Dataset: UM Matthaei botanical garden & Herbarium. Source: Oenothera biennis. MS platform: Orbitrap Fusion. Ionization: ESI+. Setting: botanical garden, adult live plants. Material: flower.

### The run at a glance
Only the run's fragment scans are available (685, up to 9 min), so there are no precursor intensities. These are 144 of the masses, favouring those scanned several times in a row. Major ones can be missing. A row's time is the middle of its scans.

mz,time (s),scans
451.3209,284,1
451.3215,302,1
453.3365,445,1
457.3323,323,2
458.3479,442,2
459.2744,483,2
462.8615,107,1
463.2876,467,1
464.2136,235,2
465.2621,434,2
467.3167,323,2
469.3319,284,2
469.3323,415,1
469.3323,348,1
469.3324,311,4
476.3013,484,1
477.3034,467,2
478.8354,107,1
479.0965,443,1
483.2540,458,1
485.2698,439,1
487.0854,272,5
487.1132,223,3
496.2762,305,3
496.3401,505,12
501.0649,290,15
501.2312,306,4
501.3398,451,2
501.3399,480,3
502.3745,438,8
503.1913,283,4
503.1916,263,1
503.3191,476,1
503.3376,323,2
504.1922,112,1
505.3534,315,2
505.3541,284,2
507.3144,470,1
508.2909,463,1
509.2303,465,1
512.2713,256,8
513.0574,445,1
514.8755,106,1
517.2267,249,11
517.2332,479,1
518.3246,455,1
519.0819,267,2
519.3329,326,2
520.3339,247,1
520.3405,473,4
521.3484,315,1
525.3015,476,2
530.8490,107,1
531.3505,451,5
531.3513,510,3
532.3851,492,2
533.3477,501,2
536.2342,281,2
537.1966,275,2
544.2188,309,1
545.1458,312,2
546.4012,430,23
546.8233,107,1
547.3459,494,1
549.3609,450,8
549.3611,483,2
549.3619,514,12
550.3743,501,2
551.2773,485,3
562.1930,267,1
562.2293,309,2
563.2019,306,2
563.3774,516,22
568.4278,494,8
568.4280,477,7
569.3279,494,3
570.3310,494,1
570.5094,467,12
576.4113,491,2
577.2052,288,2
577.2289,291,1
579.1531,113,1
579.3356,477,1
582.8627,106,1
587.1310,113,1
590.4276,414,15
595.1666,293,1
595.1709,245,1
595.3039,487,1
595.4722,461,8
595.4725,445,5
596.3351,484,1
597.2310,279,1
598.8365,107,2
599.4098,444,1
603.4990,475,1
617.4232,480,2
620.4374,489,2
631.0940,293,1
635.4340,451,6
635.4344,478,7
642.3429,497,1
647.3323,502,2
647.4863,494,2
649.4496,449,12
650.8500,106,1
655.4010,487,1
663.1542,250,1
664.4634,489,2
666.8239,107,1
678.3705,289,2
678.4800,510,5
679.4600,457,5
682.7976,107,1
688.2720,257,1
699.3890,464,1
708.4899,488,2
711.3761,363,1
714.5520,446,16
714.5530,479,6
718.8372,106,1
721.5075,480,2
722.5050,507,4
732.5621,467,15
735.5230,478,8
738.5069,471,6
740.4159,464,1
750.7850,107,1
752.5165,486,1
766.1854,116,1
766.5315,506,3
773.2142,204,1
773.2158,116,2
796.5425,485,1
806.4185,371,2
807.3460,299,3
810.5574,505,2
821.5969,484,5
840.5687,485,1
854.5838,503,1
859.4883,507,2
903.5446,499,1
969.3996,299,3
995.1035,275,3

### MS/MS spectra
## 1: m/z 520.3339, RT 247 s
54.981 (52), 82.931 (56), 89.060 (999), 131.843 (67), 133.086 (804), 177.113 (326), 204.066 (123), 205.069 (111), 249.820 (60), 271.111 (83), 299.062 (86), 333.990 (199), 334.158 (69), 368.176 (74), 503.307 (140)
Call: [M+NH4]+ of C22H46O12, probably undecaethylene glycol, OCCOCCOCCOCCOCCOCCOCCOCCOCCOCCOCCO. (p = 0.85). Likely class: Organooxygen compounds.
Annotated peaks: m/z 503.307 C22H47O12+ (loss of NH3) | m/z 204.066 C11H10NO3+ | m/z 177.113 C8H17O4+ | m/z 133.086 C6H13O3+ | m/z 89.060 C4H9O2+
Possible structures for C22H46O12 [M+NH4]+ (probability): undecaethylene glycol, OCCOCCOCCOCCOCCOCCOCCOCCOCCOCCOCCO (85%) | not listed (15%)

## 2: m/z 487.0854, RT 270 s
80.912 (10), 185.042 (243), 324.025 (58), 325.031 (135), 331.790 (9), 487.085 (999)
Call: Tentatively Hyperoside, O=c1c(OC2OC(CO)C(O)C(O)C2O)c(-c2ccc(O)c(O)c2)oc2cc(O)cc(O)c12 or a related isomer (C21H20O12, [M+Na]+). (p = 0.65). Likely class: Flavonoids.
Annotated peaks: m/z 487.085 C21H20NaO12+ precursor | m/z 325.031 C15H10NaO7+ (loss of C6H10O5) | m/z 324.025 C15H9NaO7+• | m/z 185.042 C6H10NaO5+

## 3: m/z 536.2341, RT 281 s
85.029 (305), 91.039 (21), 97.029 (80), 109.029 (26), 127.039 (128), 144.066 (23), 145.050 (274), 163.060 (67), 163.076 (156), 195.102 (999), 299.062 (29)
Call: Tentatively C=CCc1cc(OC)c(OC2OC(COC3OC(CO)C(O)C(O)C3O)C(O)C(O)C2O)c(OC)c1 or a related isomer (C23H34O13, [M+NH4]+). (p = 0.52).
Annotated peaks: m/z 195.102 C11H15O3+ | m/z 163.076 C10H11O2+ | m/z 163.060 C6H11O5+ | m/z 145.050 C6H9O4+ | m/z 127.039 C6H7O3+ | m/z 97.029 C5H5O2+ | m/z 85.029 C4H5O2+
Possible structures for C23H34O13 [M+NH4]+ (probability): C=CCc1cc(OC)c(OC2OC(COC3OC(CO)C(O)C(O)C3O)C(O)C(O)C2O)c(OC)c1 (23%) | not listed (77%)

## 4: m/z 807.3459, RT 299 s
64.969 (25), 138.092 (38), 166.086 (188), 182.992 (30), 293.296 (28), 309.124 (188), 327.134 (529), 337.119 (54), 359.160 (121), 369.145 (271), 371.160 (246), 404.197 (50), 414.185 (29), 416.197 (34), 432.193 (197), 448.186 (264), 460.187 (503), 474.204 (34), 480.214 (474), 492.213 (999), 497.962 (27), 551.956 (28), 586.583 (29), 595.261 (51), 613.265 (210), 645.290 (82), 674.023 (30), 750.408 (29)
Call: Tentatively C=CC1=C(C)C(Cc2[nH]c(C3c4[nH]c(Cc5[nH]c(C=O)c(C)c5CCOC5OC(CO)C(O)C(O)C5O)c(C)c4C(=O)C3C(=O)OC)c(CCC(=O)O)c2C)NC1=O or a related isomer (C41H50N4O13, [M+H]+). (p = 0.52). Likely class: Tetrapyrroles and derivatives.
Annotated peaks: m/z 492.213 C27H30N3O6+ | m/z 480.214 C26H30N3O6+ | m/z 460.187 C26H26N3O5+ | m/z 448.186 C25H26N3O5+ | m/z 432.193 C25H26N3O4+ | m/z 404.197 C24H26N3O3+ | m/z 371.160 C20H23N2O5+ | m/z 369.145 C20H21N2O5+ | m/z 359.160 C19H23N2O5+ | m/z 327.134 C18H19N2O4+ | m/z 309.124 C18H17N2O3+ | m/z 166.086 C9H12NO2+
Possible structures for C41H50N4O13 [M+H]+ (probability): C=CC1=C(C)C(Cc2[nH]c(C3c4[nH]c(Cc5[nH]c(C=O)c(C)c5CCOC5OC(CO)C(O)C(O)C5O)c(C)c4C(=O)C3C(=O)OC)c(CCC(=O)O)c2C)NC1=O (36%) | not listed (64%)

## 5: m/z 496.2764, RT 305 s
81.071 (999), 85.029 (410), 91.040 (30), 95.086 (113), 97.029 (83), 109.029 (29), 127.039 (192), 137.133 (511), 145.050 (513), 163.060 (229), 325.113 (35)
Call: Tentatively Jasminoside N, CC(C)=CCCC(C)=CCOC1OC(COC2OC(CO)C(O)C(O)C2O)C(O)C(O)C1O or a related isomer (C22H38O11, [M+NH4]+). (p = 0.51). Likely class: Prenol lipids.
Annotated peaks: m/z 163.060 C6H11O5+ | m/z 145.050 C6H9O4+ | m/z 137.133 C10H17+ | m/z 127.039 C6H7O3+ | m/z 97.029 C5H5O2+ | m/z 95.086 C7H11+ | m/z 85.029 C4H5O2+ | m/z 81.071 C6H9+
Possible structures for C22H38O11 [M+NH4]+ (probability): Jasminoside N, CC(C)=CCCC(C)=CCOC1OC(COC2OC(CO)C(O)C(O)C2O)C(O)C(O)C1O (12%) | C=CC(C)(CCC=C(C)C)OC1OC(CO)C(OC2OC(CO)C(O)C(O)C2O)C(O)C1O (9%) | CC(C)=CCCC(C)=CCOC1OC(CO)C(OC2OC(CO)C(O)C(O)C2O)C(O)C1O (6%) | C=CC(C)(CCC=C(C)C)OC1OC(COC2OC(CO)C(O)C(O)C2O)C(O)C(O)C1O (in silico) (3%) | not listed (70%)

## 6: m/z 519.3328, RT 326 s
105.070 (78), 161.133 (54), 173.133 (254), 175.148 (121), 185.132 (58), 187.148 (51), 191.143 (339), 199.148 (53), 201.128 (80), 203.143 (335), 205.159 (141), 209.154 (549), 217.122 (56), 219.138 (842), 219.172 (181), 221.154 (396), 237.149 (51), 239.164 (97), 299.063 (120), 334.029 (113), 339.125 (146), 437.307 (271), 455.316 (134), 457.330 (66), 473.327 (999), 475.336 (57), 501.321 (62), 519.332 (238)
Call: Tentatively CC1(C)CCC2(C(=O)O)CCC3(C)C(=CCC4C5(C)CC(O)C(O)C(C)(C(=O)O)C5CCC43C)C2C1O or a related isomer (C30H46O7, [M+H]+). (p = 0.56).
Annotated peaks: m/z 519.332 C30H47O7+ precursor | m/z 501.321 C30H45O6+ (loss of H2O) | m/z 473.327 C29H45O5+ (loss of CH2O2) | m/z 457.330 C29H45O4+ (loss of CH2O3) | m/z 455.316 C29H43O4+ (loss of CH2O2 + H2O) | m/z 437.307 C29H41O3+ | m/z 239.164 C14H23O3+ | m/z 237.149 C14H21O3+ | m/z 221.154 C14H21O2+ | m/z 219.138 C14H19O2+ | m/z 217.122 C14H17O2+ | m/z 209.154 C13H21O2+ | m/z 205.159 C14H21O+ | m/z 203.143 C14H19O+ | m/z 201.128 C14H17O+ | m/z 199.148 C15H19+ | m/z 191.143 C13H19O+ | m/z 187.148 C14H19+ | m/z 185.132 C14H17+ | m/z 175.148 C13H19+ | m/z 173.133 C13H17+ | m/z 161.133 C12H17+ | m/z 105.070 C8H9+

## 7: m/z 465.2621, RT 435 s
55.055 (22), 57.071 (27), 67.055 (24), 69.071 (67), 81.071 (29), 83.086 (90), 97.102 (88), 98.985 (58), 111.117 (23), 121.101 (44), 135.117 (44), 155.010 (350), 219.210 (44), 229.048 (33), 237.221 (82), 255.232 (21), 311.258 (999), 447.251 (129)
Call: Tentatively the lipid LPG 16:1 (C22H43O9P, [M+H-H2O]+). (p = 0.61).
Annotated peaks: m/z 447.251 C22H40O7P+ (loss of H2O) | m/z 311.258 C19H35O3+ (loss of C3H7O5P) | m/z 237.221 C16H29O+ | m/z 219.210 C16H27+ | m/z 155.010 C3H8O5P+ | m/z 135.117 C10H15+ | m/z 121.101 C9H13+ | m/z 98.985 H4O4P+ | m/z 97.102 C7H13+ | m/z 83.086 C6H11+ | m/z 69.071 C5H9+

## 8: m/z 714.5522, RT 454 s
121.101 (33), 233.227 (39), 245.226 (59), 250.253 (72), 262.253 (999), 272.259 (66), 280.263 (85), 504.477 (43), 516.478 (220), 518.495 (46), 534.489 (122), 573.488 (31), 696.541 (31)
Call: Tentatively the lipid HexCer 34:2;O3 (C40H75NO9, [M+H]+). (p = 0.63).
Annotated peaks: m/z 534.489 C34H64NO3+ (loss of C6H12O6) | m/z 518.495 C34H64NO2+ (loss of C6H12O7) | m/z 516.478 C34H62NO2+ (loss of C6H14O7) | m/z 504.477 C33H62NO2+ | m/z 280.263 C18H34NO+ | m/z 272.259 C16H34NO2+ | m/z 262.253 C18H32N+ | m/z 250.253 C17H32N+ | m/z 245.226 C18H29+

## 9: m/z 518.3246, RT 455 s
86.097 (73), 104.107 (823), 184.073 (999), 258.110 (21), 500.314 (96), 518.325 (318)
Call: Lipid: LPC 18:3 (C26H48NO7P, [M+H]+).
Annotated peaks: m/z 518.325 C26H49NO7P+ precursor | m/z 500.314 C26H47NO6P+ (loss of H2O) | m/z 184.073 C5H15NO4P+ | m/z 104.107 C5H14NO+ | m/z 86.097 C5H12N+

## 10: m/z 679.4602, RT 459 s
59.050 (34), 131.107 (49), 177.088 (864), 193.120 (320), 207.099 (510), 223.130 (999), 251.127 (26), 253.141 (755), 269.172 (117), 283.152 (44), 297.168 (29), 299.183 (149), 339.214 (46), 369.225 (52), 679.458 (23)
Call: [M+Na]+ of C33H68O12, probably PPG (11), CC(O)COC(C)COC(C)COC(C)COC(C)COC(C)COC(C)COC(C)COC(C)COC(C)COC(C)CO. (p = 0.82). Likely class: Organooxygen compounds. Another ion of the same compound would help confirm this.
Annotated peaks: m/z 679.458 C33H68NaO12+ precursor | m/z 299.183 C14H28NaO5+ | m/z 269.172 C13H26NaO4+ | m/z 131.107 C7H15O2+

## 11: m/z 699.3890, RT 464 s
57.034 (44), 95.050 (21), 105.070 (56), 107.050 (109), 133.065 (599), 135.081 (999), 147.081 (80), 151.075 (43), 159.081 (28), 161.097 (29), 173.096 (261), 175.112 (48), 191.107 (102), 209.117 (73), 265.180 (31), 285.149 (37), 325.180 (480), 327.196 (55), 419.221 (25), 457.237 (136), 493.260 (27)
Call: Tentatively CCCCOCC(O)COc1ccc(C(C)(C)c2ccc(OCC(O)COc3ccc(C(C)(C)c4ccc(OCC5CO5)cc4)cc3)cc2)cc1 or a related isomer (C43H54O8, [M+H]+). (p = 0.52). Likely class: Benzene and substituted derivatives.
Annotated peaks: m/z 457.237 C30H33O4+ | m/z 327.196 C21H27O3+ | m/z 325.180 C21H25O3+ | m/z 209.117 C12H17O3+ | m/z 191.107 C12H15O2+ | m/z 175.112 C12H15O+ | m/z 173.096 C12H13O+ | m/z 151.075 C9H11O2+ | m/z 147.081 C10H11O+ | m/z 135.081 C9H11O+ | m/z 133.065 C9H9O+ | m/z 107.050 C7H7O+ | m/z 105.070 C8H9+ | m/z 57.034 C3H5O+
Possible structures for C43H54O8 [M+H]+ (probability): CCCCOCC(O)COc1ccc(C(C)(C)c2ccc(OCC(O)COc3ccc(C(C)(C)c4ccc(OCC5CO5)cc4)cc3)cc2)cc1 (40%) | CC(C)COCC(O)COc1ccc(C(C)(C)c2ccc(OCC(O)COc3ccc(C(C)(C)c4ccc(OCC5CO5)cc4)cc3)cc2)cc1 (12%) | not listed (48%)

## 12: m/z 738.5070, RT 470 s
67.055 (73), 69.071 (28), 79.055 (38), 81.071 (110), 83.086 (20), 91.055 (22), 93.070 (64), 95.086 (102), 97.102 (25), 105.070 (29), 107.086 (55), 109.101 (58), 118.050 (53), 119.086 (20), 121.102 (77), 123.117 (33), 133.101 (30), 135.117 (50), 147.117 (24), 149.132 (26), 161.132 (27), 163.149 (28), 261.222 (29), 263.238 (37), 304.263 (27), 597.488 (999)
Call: [M+H]+ of PE 36:5, C41H72NO8P (rule-based lipid annotation).
Annotated peaks: m/z 597.488 C39H65O4+ (loss of C2H8NO4P) | m/z 135.117 C10H15+ | m/z 121.102 C9H13+ | m/z 118.050 C4H8NO3+ | m/z 109.101 C8H13+ | m/z 107.086 C8H11+ | m/z 95.086 C7H11+ | m/z 93.070 C7H9+ | m/z 81.071 C6H9+ | m/z 67.055 C5H7+

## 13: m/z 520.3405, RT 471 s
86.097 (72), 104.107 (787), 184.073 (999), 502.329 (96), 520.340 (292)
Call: lysophosphatidylcholine; LPC 18:2; C26H50NO7P; [M+H]+.
Annotated peaks: m/z 520.340 C26H51NO7P+ precursor | m/z 502.329 C26H49NO6P+ (loss of H2O) | m/z 184.073 C5H15NO4P+ | m/z 104.107 C5H14NO+ | m/z 86.097 C5H12N+

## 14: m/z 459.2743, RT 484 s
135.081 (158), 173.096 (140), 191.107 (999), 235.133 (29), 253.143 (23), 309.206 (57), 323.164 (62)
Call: [M+H]+ of C27H38O6, probably CCCCOCCOCC(O)COc1ccc(C(C)(C)c2ccc(OCC3CO3)cc2)cc1. (p = 0.71). Likely class: Benzene and substituted derivatives.
Annotated peaks: m/z 309.206 C18H29O4+ (loss of C9H10O2) | m/z 191.107 C12H15O2+ | m/z 173.096 C12H13O+ | m/z 135.081 C9H11O+
Possible structures for C27H38O6 [M+H]+ (probability): CCCCOCCOCC(O)COc1ccc(C(C)(C)c2ccc(OCC3CO3)cc2)cc1 (71%) | not listed (29%)

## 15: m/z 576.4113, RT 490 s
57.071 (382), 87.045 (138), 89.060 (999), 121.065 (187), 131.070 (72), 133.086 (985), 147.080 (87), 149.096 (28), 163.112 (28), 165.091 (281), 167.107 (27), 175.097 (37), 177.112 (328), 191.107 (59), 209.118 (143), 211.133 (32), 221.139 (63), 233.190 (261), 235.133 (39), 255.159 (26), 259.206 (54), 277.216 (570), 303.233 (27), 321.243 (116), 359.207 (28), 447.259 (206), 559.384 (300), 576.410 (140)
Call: Tentatively Anapoe-X-114, CC(C)(C)CC(C)(C)c1ccc(OCCOCCOCCOCCOCCOCCOCCOCCO)cc1 (C30H54O9, [M+NH4]+). (p = 0.54).
Annotated peaks: m/z 576.410 C30H58NO9+ precursor | m/z 559.384 C30H55O9+ (loss of NH3) | m/z 447.259 C22H39O9+ (loss of C8H19N) | m/z 277.216 C18H29O2+ | m/z 259.206 C18H27O+ | m/z 233.190 C16H25O+ | m/z 221.139 C10H21O5+ | m/z 209.118 C12H17O3+ | m/z 191.107 C12H15O2+ | m/z 177.112 C8H17O4+ | m/z 165.091 C10H13O2+ | m/z 147.080 C10H11O+ | m/z 133.086 C6H13O3+ | m/z 131.070 C6H11O3+ | m/z 121.065 C8H9O+ | m/z 89.060 C4H9O2+ | m/z 87.045 C4H7O2+ | m/z 57.071 C4H9+
Possible structures for C30H54O9 [M+NH4]+ (probability): Anapoe-X-114, CC(C)(C)CC(C)(C)c1ccc(OCCOCCOCCOCCOCCOCCOCCOCCO)cc1 (54%) | CCCCCCCCc1ccc(OCCOCCOCCOCCOCCOCCOCCOCCO)cc1 (11%) | not listed (35%)

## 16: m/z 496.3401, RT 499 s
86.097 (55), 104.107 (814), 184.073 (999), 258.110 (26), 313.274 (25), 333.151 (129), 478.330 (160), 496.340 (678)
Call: LPC 16:0, C24H50NO7P, [M+H]+; lysophosphatidylcholine by its class-specific fragments. The spectrum gives chain length, not branching or attachment site.
Annotated peaks: m/z 496.340 C24H51NO7P+ precursor | m/z 478.330 C24H49NO6P+ (loss of H2O) | m/z 184.073 C5H15NO4P+ | m/z 104.107 C5H14NO+ | m/z 86.097 C5H12N+

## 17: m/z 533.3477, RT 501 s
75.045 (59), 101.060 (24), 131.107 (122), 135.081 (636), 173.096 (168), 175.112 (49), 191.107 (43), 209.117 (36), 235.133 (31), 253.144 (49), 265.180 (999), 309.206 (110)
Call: [M+H]+ of C31H48O7, probably CCCCOCCOCC(O)COc1ccc(C(C)(C)c2ccc(OCC(O)COCCCC)cc2)cc1. (p = 0.74). Likely class: Benzene and substituted derivatives.
Annotated peaks: m/z 309.206 C18H29O4+ | m/z 265.180 C16H25O3+ | m/z 253.144 C14H21O4+ | m/z 191.107 C12H15O2+ | m/z 175.112 C12H15O+ | m/z 173.096 C12H13O+ | m/z 135.081 C9H11O+ | m/z 131.107 C7H15O2+ | m/z 75.045 C3H7O2+
Possible structures for C31H48O7 [M+H]+ (probability): CCCCOCCOCC(O)COc1ccc(C(C)(C)c2ccc(OCC(O)COCCCC)cc2)cc1 (74%) | not listed (26%)

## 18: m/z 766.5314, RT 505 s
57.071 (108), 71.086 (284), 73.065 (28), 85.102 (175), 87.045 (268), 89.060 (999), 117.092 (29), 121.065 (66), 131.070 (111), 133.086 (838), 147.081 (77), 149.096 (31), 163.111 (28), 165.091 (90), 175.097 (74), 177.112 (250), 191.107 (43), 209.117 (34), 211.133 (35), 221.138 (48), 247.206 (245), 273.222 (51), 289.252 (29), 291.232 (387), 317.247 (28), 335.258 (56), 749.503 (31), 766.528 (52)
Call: Tentatively CCCCCCCCCc1ccc(OCCOCCOCCOCCOCCOCCOCCOCCOCCOCCOCCOCCO)cc1 or a related isomer (C39H72O13, [M+NH4]+). (p = 0.52).
Annotated peaks: m/z 766.528 C39H76NO13+ precursor | m/z 335.258 C21H35O3+ | m/z 291.232 C19H31O2+ | m/z 273.222 C19H29O+ | m/z 247.206 C17H27O+ | m/z 221.138 C10H21O5+ | m/z 191.107 C12H15O2+ | m/z 177.112 C8H17O4+ | m/z 175.097 C8H15O4+ | m/z 165.091 C10H13O2+ | m/z 147.081 C10H11O+ | m/z 133.086 C6H13O3+ | m/z 131.070 C6H11O3+ | m/z 121.065 C8H9O+ | m/z 89.060 C4H9O2+ | m/z 87.045 C4H7O2+ | m/z 85.102 C6H13+ | m/z 71.086 C5H11+ | m/z 57.071 C4H9+
Possible structures for C39H72O13 [M+NH4]+ (probability): CCCCCCCCCc1ccc(OCCOCCOCCOCCOCCOCCOCCOCCOCCOCCOCCOCCO)cc1 (33%) | CCCCCCC(C)(C)c1ccc(OCCOCCOCCOCCOCCOCCOCCOCCOCCOCCOCCOCCO)cc1 (4%) | not listed (63%)

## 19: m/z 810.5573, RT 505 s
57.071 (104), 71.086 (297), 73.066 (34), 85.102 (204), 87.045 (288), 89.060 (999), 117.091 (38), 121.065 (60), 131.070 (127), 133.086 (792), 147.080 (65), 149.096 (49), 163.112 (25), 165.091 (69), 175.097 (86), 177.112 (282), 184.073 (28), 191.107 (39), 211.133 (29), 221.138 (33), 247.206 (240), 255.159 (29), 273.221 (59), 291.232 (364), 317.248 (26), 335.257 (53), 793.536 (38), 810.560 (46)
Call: Tentatively CCCCCCCCCc1ccc(OCCOCCOCCOCCOCCOCCOCCOCCOCCOCCOCCOCCOCCO)cc1 or a related isomer (C41H76O14, [M+NH4]+). (p = 0.52).
Annotated peaks: m/z 810.560 C41H80NO14+ precursor | m/z 335.257 C21H35O3+ | m/z 291.232 C19H31O2+ | m/z 273.221 C19H29O+ | m/z 247.206 C17H27O+ | m/z 177.112 C8H17O4+ | m/z 175.097 C8H15O4+ | m/z 165.091 C10H13O2+ | m/z 149.096 C10H13O+ | m/z 147.080 C10H11O+ | m/z 133.086 C6H13O3+ | m/z 131.070 C6H11O3+ | m/z 121.065 C8H9O+ | m/z 89.060 C4H9O2+ | m/z 87.045 C4H7O2+ | m/z 85.102 C6H13+ | m/z 71.086 C5H11+ | m/z 57.071 C4H9+
Possible structures for C41H76O14 [M+NH4]+ (probability): CCCCCCCCCc1ccc(OCCOCCOCCOCCOCCOCCOCCOCCOCCOCCOCCOCCOCCO)cc1 (23%) | CCCCCCC(C)(C)c1ccc(OCCOCCOCCOCCOCCOCCOCCOCCOCCOCCOCCOCCOCCO)cc1 (5%) | CCC(C)CCC(CC)c1ccc(OCCOCCOCCOCCOCCOCCOCCOCCOCCOCCOCCOCCOCCO)cc1 (5%) | CCCCCC(C)(CC)c1ccc(OCCOCCOCCOCCOCCOCCOCCOCCOCCOCCOCCOCCOCCO)cc1 (3%) | not listed (64%)

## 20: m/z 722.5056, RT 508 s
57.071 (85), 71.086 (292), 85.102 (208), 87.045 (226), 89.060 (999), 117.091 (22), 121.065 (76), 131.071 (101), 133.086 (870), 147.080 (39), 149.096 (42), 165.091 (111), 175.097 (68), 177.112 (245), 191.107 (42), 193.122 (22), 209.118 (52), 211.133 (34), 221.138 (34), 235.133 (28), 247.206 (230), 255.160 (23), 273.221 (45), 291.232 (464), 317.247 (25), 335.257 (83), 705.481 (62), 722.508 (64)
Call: Tentatively CCCCCCCCCc1ccc(OCCOCCOCCOCCOCCOCCOCCOCCOCCOCCOCCO)cc1 or a related isomer (C37H68O12, [M+NH4]+). (p = 0.52). Likely class: Phenol ethers.
Annotated peaks: m/z 722.508 C37H72NO12+ precursor | m/z 705.481 C37H69O12+ (loss of NH3) | m/z 335.257 C21H35O3+ | m/z 291.232 C19H31O2+ | m/z 273.221 C19H29O+ | m/z 247.206 C17H27O+ | m/z 209.118 C12H17O3+ | m/z 191.107 C12H15O2+ | m/z 177.112 C8H17O4+ | m/z 175.097 C8H15O4+ | m/z 165.091 C10H13O2+ | m/z 149.096 C10H13O+ | m/z 133.086 C6H13O3+ | m/z 131.071 C6H11O3+ | m/z 121.065 C8H9O+ | m/z 89.060 C4H9O2+ | m/z 87.045 C4H7O2+ | m/z 85.102 C6H13+ | m/z 71.086 C5H11+ | m/z 57.071 C4H9+
Possible structures for C37H68O12 [M+NH4]+ (probability): CCCCCCCCCc1ccc(OCCOCCOCCOCCOCCOCCOCCOCCOCCOCCOCCO)cc1 (37%) | CCCCCCC(C)(C)c1ccc(OCCOCCOCCOCCOCCOCCOCCOCCOCCOCCOCCO)cc1 (11%) | CCC(C)CCC(CC)c1ccc(OCCOCCOCCOCCOCCOCCOCCOCCOCCOCCOCCO)cc1 (6%) | not listed (46%)

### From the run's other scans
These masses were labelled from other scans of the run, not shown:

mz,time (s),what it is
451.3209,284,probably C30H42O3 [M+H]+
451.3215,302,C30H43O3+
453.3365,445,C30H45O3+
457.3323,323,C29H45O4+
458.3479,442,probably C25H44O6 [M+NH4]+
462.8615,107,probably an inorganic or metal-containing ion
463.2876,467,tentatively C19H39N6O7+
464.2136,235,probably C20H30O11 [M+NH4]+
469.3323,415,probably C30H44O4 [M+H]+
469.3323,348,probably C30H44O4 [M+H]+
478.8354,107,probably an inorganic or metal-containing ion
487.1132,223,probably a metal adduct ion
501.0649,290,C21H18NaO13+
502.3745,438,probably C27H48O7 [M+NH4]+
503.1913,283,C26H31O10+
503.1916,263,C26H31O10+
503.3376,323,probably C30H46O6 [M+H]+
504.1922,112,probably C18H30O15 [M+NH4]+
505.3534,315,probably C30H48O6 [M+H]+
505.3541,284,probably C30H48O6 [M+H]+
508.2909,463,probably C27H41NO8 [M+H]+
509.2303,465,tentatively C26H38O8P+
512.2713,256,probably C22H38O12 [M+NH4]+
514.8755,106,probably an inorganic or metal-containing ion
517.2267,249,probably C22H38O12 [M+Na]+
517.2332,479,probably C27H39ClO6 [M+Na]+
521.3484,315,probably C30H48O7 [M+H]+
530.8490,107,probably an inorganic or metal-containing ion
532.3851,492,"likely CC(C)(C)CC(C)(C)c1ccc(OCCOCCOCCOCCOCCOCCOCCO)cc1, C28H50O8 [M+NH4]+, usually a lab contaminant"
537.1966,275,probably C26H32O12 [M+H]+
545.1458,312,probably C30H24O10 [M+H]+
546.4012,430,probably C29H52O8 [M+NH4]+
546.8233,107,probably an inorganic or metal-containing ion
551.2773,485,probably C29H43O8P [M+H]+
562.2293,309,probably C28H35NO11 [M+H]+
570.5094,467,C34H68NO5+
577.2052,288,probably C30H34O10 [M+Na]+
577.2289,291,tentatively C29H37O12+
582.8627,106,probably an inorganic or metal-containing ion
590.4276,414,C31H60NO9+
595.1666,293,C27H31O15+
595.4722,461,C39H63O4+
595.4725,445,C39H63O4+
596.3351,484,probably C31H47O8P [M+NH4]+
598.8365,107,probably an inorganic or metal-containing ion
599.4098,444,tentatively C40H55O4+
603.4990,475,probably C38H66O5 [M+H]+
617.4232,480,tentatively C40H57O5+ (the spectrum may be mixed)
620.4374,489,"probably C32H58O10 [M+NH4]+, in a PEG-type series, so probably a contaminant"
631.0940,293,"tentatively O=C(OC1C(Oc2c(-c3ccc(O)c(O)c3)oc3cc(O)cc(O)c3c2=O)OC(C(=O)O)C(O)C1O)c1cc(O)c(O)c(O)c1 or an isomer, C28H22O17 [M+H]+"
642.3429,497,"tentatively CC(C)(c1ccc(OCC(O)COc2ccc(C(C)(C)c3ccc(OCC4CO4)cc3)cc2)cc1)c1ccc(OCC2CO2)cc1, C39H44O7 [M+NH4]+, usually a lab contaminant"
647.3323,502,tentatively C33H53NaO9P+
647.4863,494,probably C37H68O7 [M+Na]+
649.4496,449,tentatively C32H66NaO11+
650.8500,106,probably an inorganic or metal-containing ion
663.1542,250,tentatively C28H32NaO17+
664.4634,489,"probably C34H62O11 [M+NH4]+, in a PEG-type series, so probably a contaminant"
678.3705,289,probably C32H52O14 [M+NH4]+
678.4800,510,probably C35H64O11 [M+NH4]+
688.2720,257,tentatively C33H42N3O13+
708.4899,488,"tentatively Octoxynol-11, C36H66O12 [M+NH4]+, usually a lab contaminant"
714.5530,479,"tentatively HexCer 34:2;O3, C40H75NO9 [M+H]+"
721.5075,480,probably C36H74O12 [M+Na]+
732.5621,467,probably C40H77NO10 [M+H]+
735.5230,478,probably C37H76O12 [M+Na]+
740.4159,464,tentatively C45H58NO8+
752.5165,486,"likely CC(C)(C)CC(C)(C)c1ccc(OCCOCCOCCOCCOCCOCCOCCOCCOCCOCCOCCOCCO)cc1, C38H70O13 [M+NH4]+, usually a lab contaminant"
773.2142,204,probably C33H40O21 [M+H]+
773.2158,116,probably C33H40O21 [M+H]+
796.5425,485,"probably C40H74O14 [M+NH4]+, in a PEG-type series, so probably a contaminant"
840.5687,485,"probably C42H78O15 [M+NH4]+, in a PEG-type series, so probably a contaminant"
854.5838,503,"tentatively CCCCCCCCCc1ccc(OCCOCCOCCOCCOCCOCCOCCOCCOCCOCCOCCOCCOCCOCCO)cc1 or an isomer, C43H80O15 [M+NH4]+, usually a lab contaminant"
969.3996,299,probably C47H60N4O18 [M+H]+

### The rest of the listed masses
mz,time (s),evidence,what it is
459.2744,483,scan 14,"likely CCCCOCCOCC(O)COc1ccc(C(C)(C)c2ccc(OCC3CO3)cc2)cc1, C27H38O6 [M+H]+, usually a lab contaminant"
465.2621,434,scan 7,"tentatively LPG 16:1, C22H43O9P [M+H-H2O]+"
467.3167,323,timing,probably [M+H-2H2O]+ of the molecule that gives 503.3376 (C30H46O6)
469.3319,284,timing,probably [M+H-2H2O]+ of the molecule that gives 505.3541 (C30H48O6)
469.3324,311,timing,probably [M+H-2H2O]+ of the molecule that gives 505.3534 (C30H48O6)
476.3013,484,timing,"probably [M+NH4]+ of the molecule that gives 459.2744 (C27H38O6), usually a lab contaminant"
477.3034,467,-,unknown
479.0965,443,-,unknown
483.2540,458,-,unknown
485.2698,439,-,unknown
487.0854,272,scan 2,"tentatively Hyperoside or an isomer, C21H20O12 [M+Na]+"
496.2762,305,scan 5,"tentatively Jasminoside N or an isomer, C22H38O11 [M+NH4]+"
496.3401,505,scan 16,"LPC 16:0, C24H50NO7P [M+H]+"
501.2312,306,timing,probably [M+Na]+ of the molecule that gives 496.2762 (tentatively Jasminoside N or an isomer)
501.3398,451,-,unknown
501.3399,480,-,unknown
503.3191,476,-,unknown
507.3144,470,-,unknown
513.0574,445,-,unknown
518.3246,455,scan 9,"LPC 18:3, C26H48NO7P [M+H]+"
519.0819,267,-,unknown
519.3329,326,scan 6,"tentatively CC1(C)CCC2(C(=O)O)CCC3(C)C(=CCC4C5(C)CC(O)C(O)C(C)(C(=O)O)C5CCC43C)C2C1O or an isomer, C30H46O7 [M+H]+"
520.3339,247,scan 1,"likely undecaethylene glycol, C22H46O12 [M+NH4]+, usually a lab contaminant"
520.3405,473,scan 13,"LPC 18:2, C26H50NO7P [M+H]+"
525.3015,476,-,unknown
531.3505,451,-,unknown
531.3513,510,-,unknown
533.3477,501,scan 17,"likely CCCCOCCOCC(O)COc1ccc(C(C)(C)c2ccc(OCC(O)COCCCC)cc2)cc1, C31H48O7 [M+H]+, usually a lab contaminant"
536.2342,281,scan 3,"tentatively C=CCc1cc(OC)c(OC2OC(COC3OC(CO)C(O)C(O)C3O)C(O)C(O)C2O)c(OC)c1 or an isomer, C23H34O13 [M+NH4]+"
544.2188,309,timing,probably [M+H-H2O]+ of the molecule that gives 562.2293 (C28H35NO11)
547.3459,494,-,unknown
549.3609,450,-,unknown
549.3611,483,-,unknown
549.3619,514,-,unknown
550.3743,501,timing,"probably [M+NH4]+ of the molecule that gives 533.3477 (C31H48O7), usually a lab contaminant"
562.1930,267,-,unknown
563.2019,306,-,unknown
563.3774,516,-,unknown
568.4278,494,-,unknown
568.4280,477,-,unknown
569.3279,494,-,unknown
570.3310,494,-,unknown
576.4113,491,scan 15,"tentatively Anapoe-X-114, C30H54O9 [M+NH4]+, usually a lab contaminant"
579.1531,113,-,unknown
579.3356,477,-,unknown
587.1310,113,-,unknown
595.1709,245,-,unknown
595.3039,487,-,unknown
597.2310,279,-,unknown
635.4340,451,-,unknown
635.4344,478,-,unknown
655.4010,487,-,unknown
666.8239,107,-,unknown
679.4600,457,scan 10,"likely PPG (11), C33H68O12 [M+Na]+, usually a lab contaminant"
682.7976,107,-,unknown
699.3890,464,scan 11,"tentatively CCCCOCC(O)COc1ccc(C(C)(C)c2ccc(OCC(O)COc3ccc(C(C)(C)c4ccc(OCC5CO5)cc4)cc3)cc2)cc1 or an isomer, C43H54O8 [M+H]+"
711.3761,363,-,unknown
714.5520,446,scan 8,"tentatively HexCer 34:2;O3, C40H75NO9 [M+H]+"
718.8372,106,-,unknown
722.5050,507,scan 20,"tentatively CCCCCCCCCc1ccc(OCCOCCOCCOCCOCCOCCOCCOCCOCCOCCOCCO)cc1 or an isomer, C37H68O12 [M+NH4]+, usually a lab contaminant"
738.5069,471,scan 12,"PE 36:5, C41H72NO8P [M+H]+"
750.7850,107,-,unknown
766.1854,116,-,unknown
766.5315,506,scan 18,"tentatively CCCCCCCCCc1ccc(OCCOCCOCCOCCOCCOCCOCCOCCOCCOCCOCCOCCO)cc1 or an isomer, C39H72O13 [M+NH4]+, usually a lab contaminant"
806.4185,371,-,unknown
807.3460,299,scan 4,"tentatively C=CC1=C(C)C(Cc2[nH]c(C3c4[nH]c(Cc5[nH]c(C=O)c(C)c5CCOC5OC(CO)C(O)C(O)C5O)c(C)c4C(=O)C3C(=O)OC)c(CCC(=O)O)c2C)NC1=O or an isomer, C41H50N4O13 [M+H]+"
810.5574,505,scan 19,"tentatively CCCCCCCCCc1ccc(OCCOCCOCCOCCOCCOCCOCCOCCOCCOCCOCCOCCOCCO)cc1 or an isomer, C41H76O14 [M+NH4]+, usually a lab contaminant"
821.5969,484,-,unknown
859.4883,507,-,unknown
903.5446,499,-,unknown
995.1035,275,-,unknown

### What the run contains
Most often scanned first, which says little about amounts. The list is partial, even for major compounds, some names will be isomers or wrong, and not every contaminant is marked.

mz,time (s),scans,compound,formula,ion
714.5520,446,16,tentatively HexCer 34:2;O3,C40H75NO9,[M+H]+
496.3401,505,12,LPC 16:0,C24H50NO7P,[M+H]+
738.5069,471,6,PE 36:5,C41H72NO8P,[M+H]+
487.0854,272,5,tentatively Hyperoside or an isomer,C21H20O12,[M+Na]+
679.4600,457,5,"likely PPG (11), usually a lab contaminant",C33H68O12,[M+Na]+
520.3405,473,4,LPC 18:2,C26H50NO7P,[M+H]+
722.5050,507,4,"tentatively CCCCCCCCCc1ccc(OCCOCCOCCOCCOCCOCCOCCOCCOCCOCCOCCO)cc1 or an isomer, usually a lab contaminant",C37H68O12,[M+NH4]+
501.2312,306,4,tentatively Jasminoside N or an isomer,C22H38O11,probably [M+Na]+
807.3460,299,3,tentatively C=CC1=C(C)C(Cc2[nH]c(C3c4[nH]c(Cc5[nH]c(C=O)c(C)c5CCOC5OC(CO)C(O)C(O)C5O)c(C)c4C(=O)C3C(=O)OC)c(CCC(=O)O)c2C)NC1=O or an isomer,C41H50N4O13,[M+H]+
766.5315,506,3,"tentatively CCCCCCCCCc1ccc(OCCOCCOCCOCCOCCOCCOCCOCCOCCOCCOCCOCCO)cc1 or an isomer, usually a lab contaminant",C39H72O13,[M+NH4]+
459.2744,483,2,"likely CCCCOCCOCC(O)COc1ccc(C(C)(C)c2ccc(OCC3CO3)cc2)cc1, usually a lab contaminant",C27H38O6,[M+H]+
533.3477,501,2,"likely CCCCOCCOCC(O)COc1ccc(C(C)(C)c2ccc(OCC(O)COCCCC)cc2)cc1, usually a lab contaminant",C31H48O7,[M+H]+
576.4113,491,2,"tentatively Anapoe-X-114, usually a lab contaminant",C30H54O9,[M+NH4]+
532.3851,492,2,"likely CC(C)(C)CC(C)(C)c1ccc(OCCOCCOCCOCCOCCOCCOCCO)cc1, usually a lab contaminant",C28H50O8,[M+NH4]+
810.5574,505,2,"tentatively CCCCCCCCCc1ccc(OCCOCCOCCOCCOCCOCCOCCOCCOCCOCCOCCOCCOCCO)cc1 or an isomer, usually a lab contaminant",C41H76O14,[M+NH4]+
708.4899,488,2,"tentatively Octoxynol-11, usually a lab contaminant",C36H66O12,[M+NH4]+
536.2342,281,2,tentatively C=CCc1cc(OC)c(OC2OC(COC3OC(CO)C(O)C(O)C3O)C(O)C(O)C2O)c(OC)c1 or an isomer,C23H34O13,[M+NH4]+
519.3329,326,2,tentatively CC1(C)CCC2(C(=O)O)CCC3(C)C(=CCC4C5(C)CC(O)C(O)C(C)(C(=O)O)C5CCC43C)C2C1O or an isomer,C30H46O7,[M+H]+
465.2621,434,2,tentatively LPG 16:1,C22H43O9P,[M+H-H2O]+
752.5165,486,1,"likely CC(C)(C)CC(C)(C)c1ccc(OCCOCCOCCOCCOCCOCCOCCOCCOCCOCCOCCOCCO)cc1, usually a lab contaminant",C38H70O13,[M+NH4]+
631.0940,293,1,tentatively O=C(OC1C(Oc2c(-c3ccc(O)c(O)c3)oc3cc(O)cc(O)c3c2=O)OC(C(=O)O)C(O)C1O)c1cc(O)c(O)c(O)c1 or an isomer,C28H22O17,[M+H]+
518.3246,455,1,LPC 18:3,C26H48NO7P,[M+H]+
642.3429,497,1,"tentatively CC(C)(c1ccc(OCC(O)COc2ccc(C(C)(C)c3ccc(OCC4CO4)cc3)cc2)cc1)c1ccc(OCC2CO2)cc1, usually a lab contaminant",C39H44O7,[M+NH4]+
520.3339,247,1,"likely undecaethylene glycol, usually a lab contaminant",C22H46O12,[M+NH4]+
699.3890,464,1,tentatively CCCCOCC(O)COc1ccc(C(C)(C)c2ccc(OCC(O)COc3ccc(C(C)(C)c4ccc(OCC5CO5)cc4)cc3)cc2)cc1 or an isomer,C43H54O8,[M+H]+
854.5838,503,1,"tentatively CCCCCCCCCc1ccc(OCCOCCOCCOCCOCCOCCOCCOCCOCCOCCOCCOCCOCCOCCO)cc1 or an isomer, usually a lab contaminant",C43H80O15,[M+NH4]+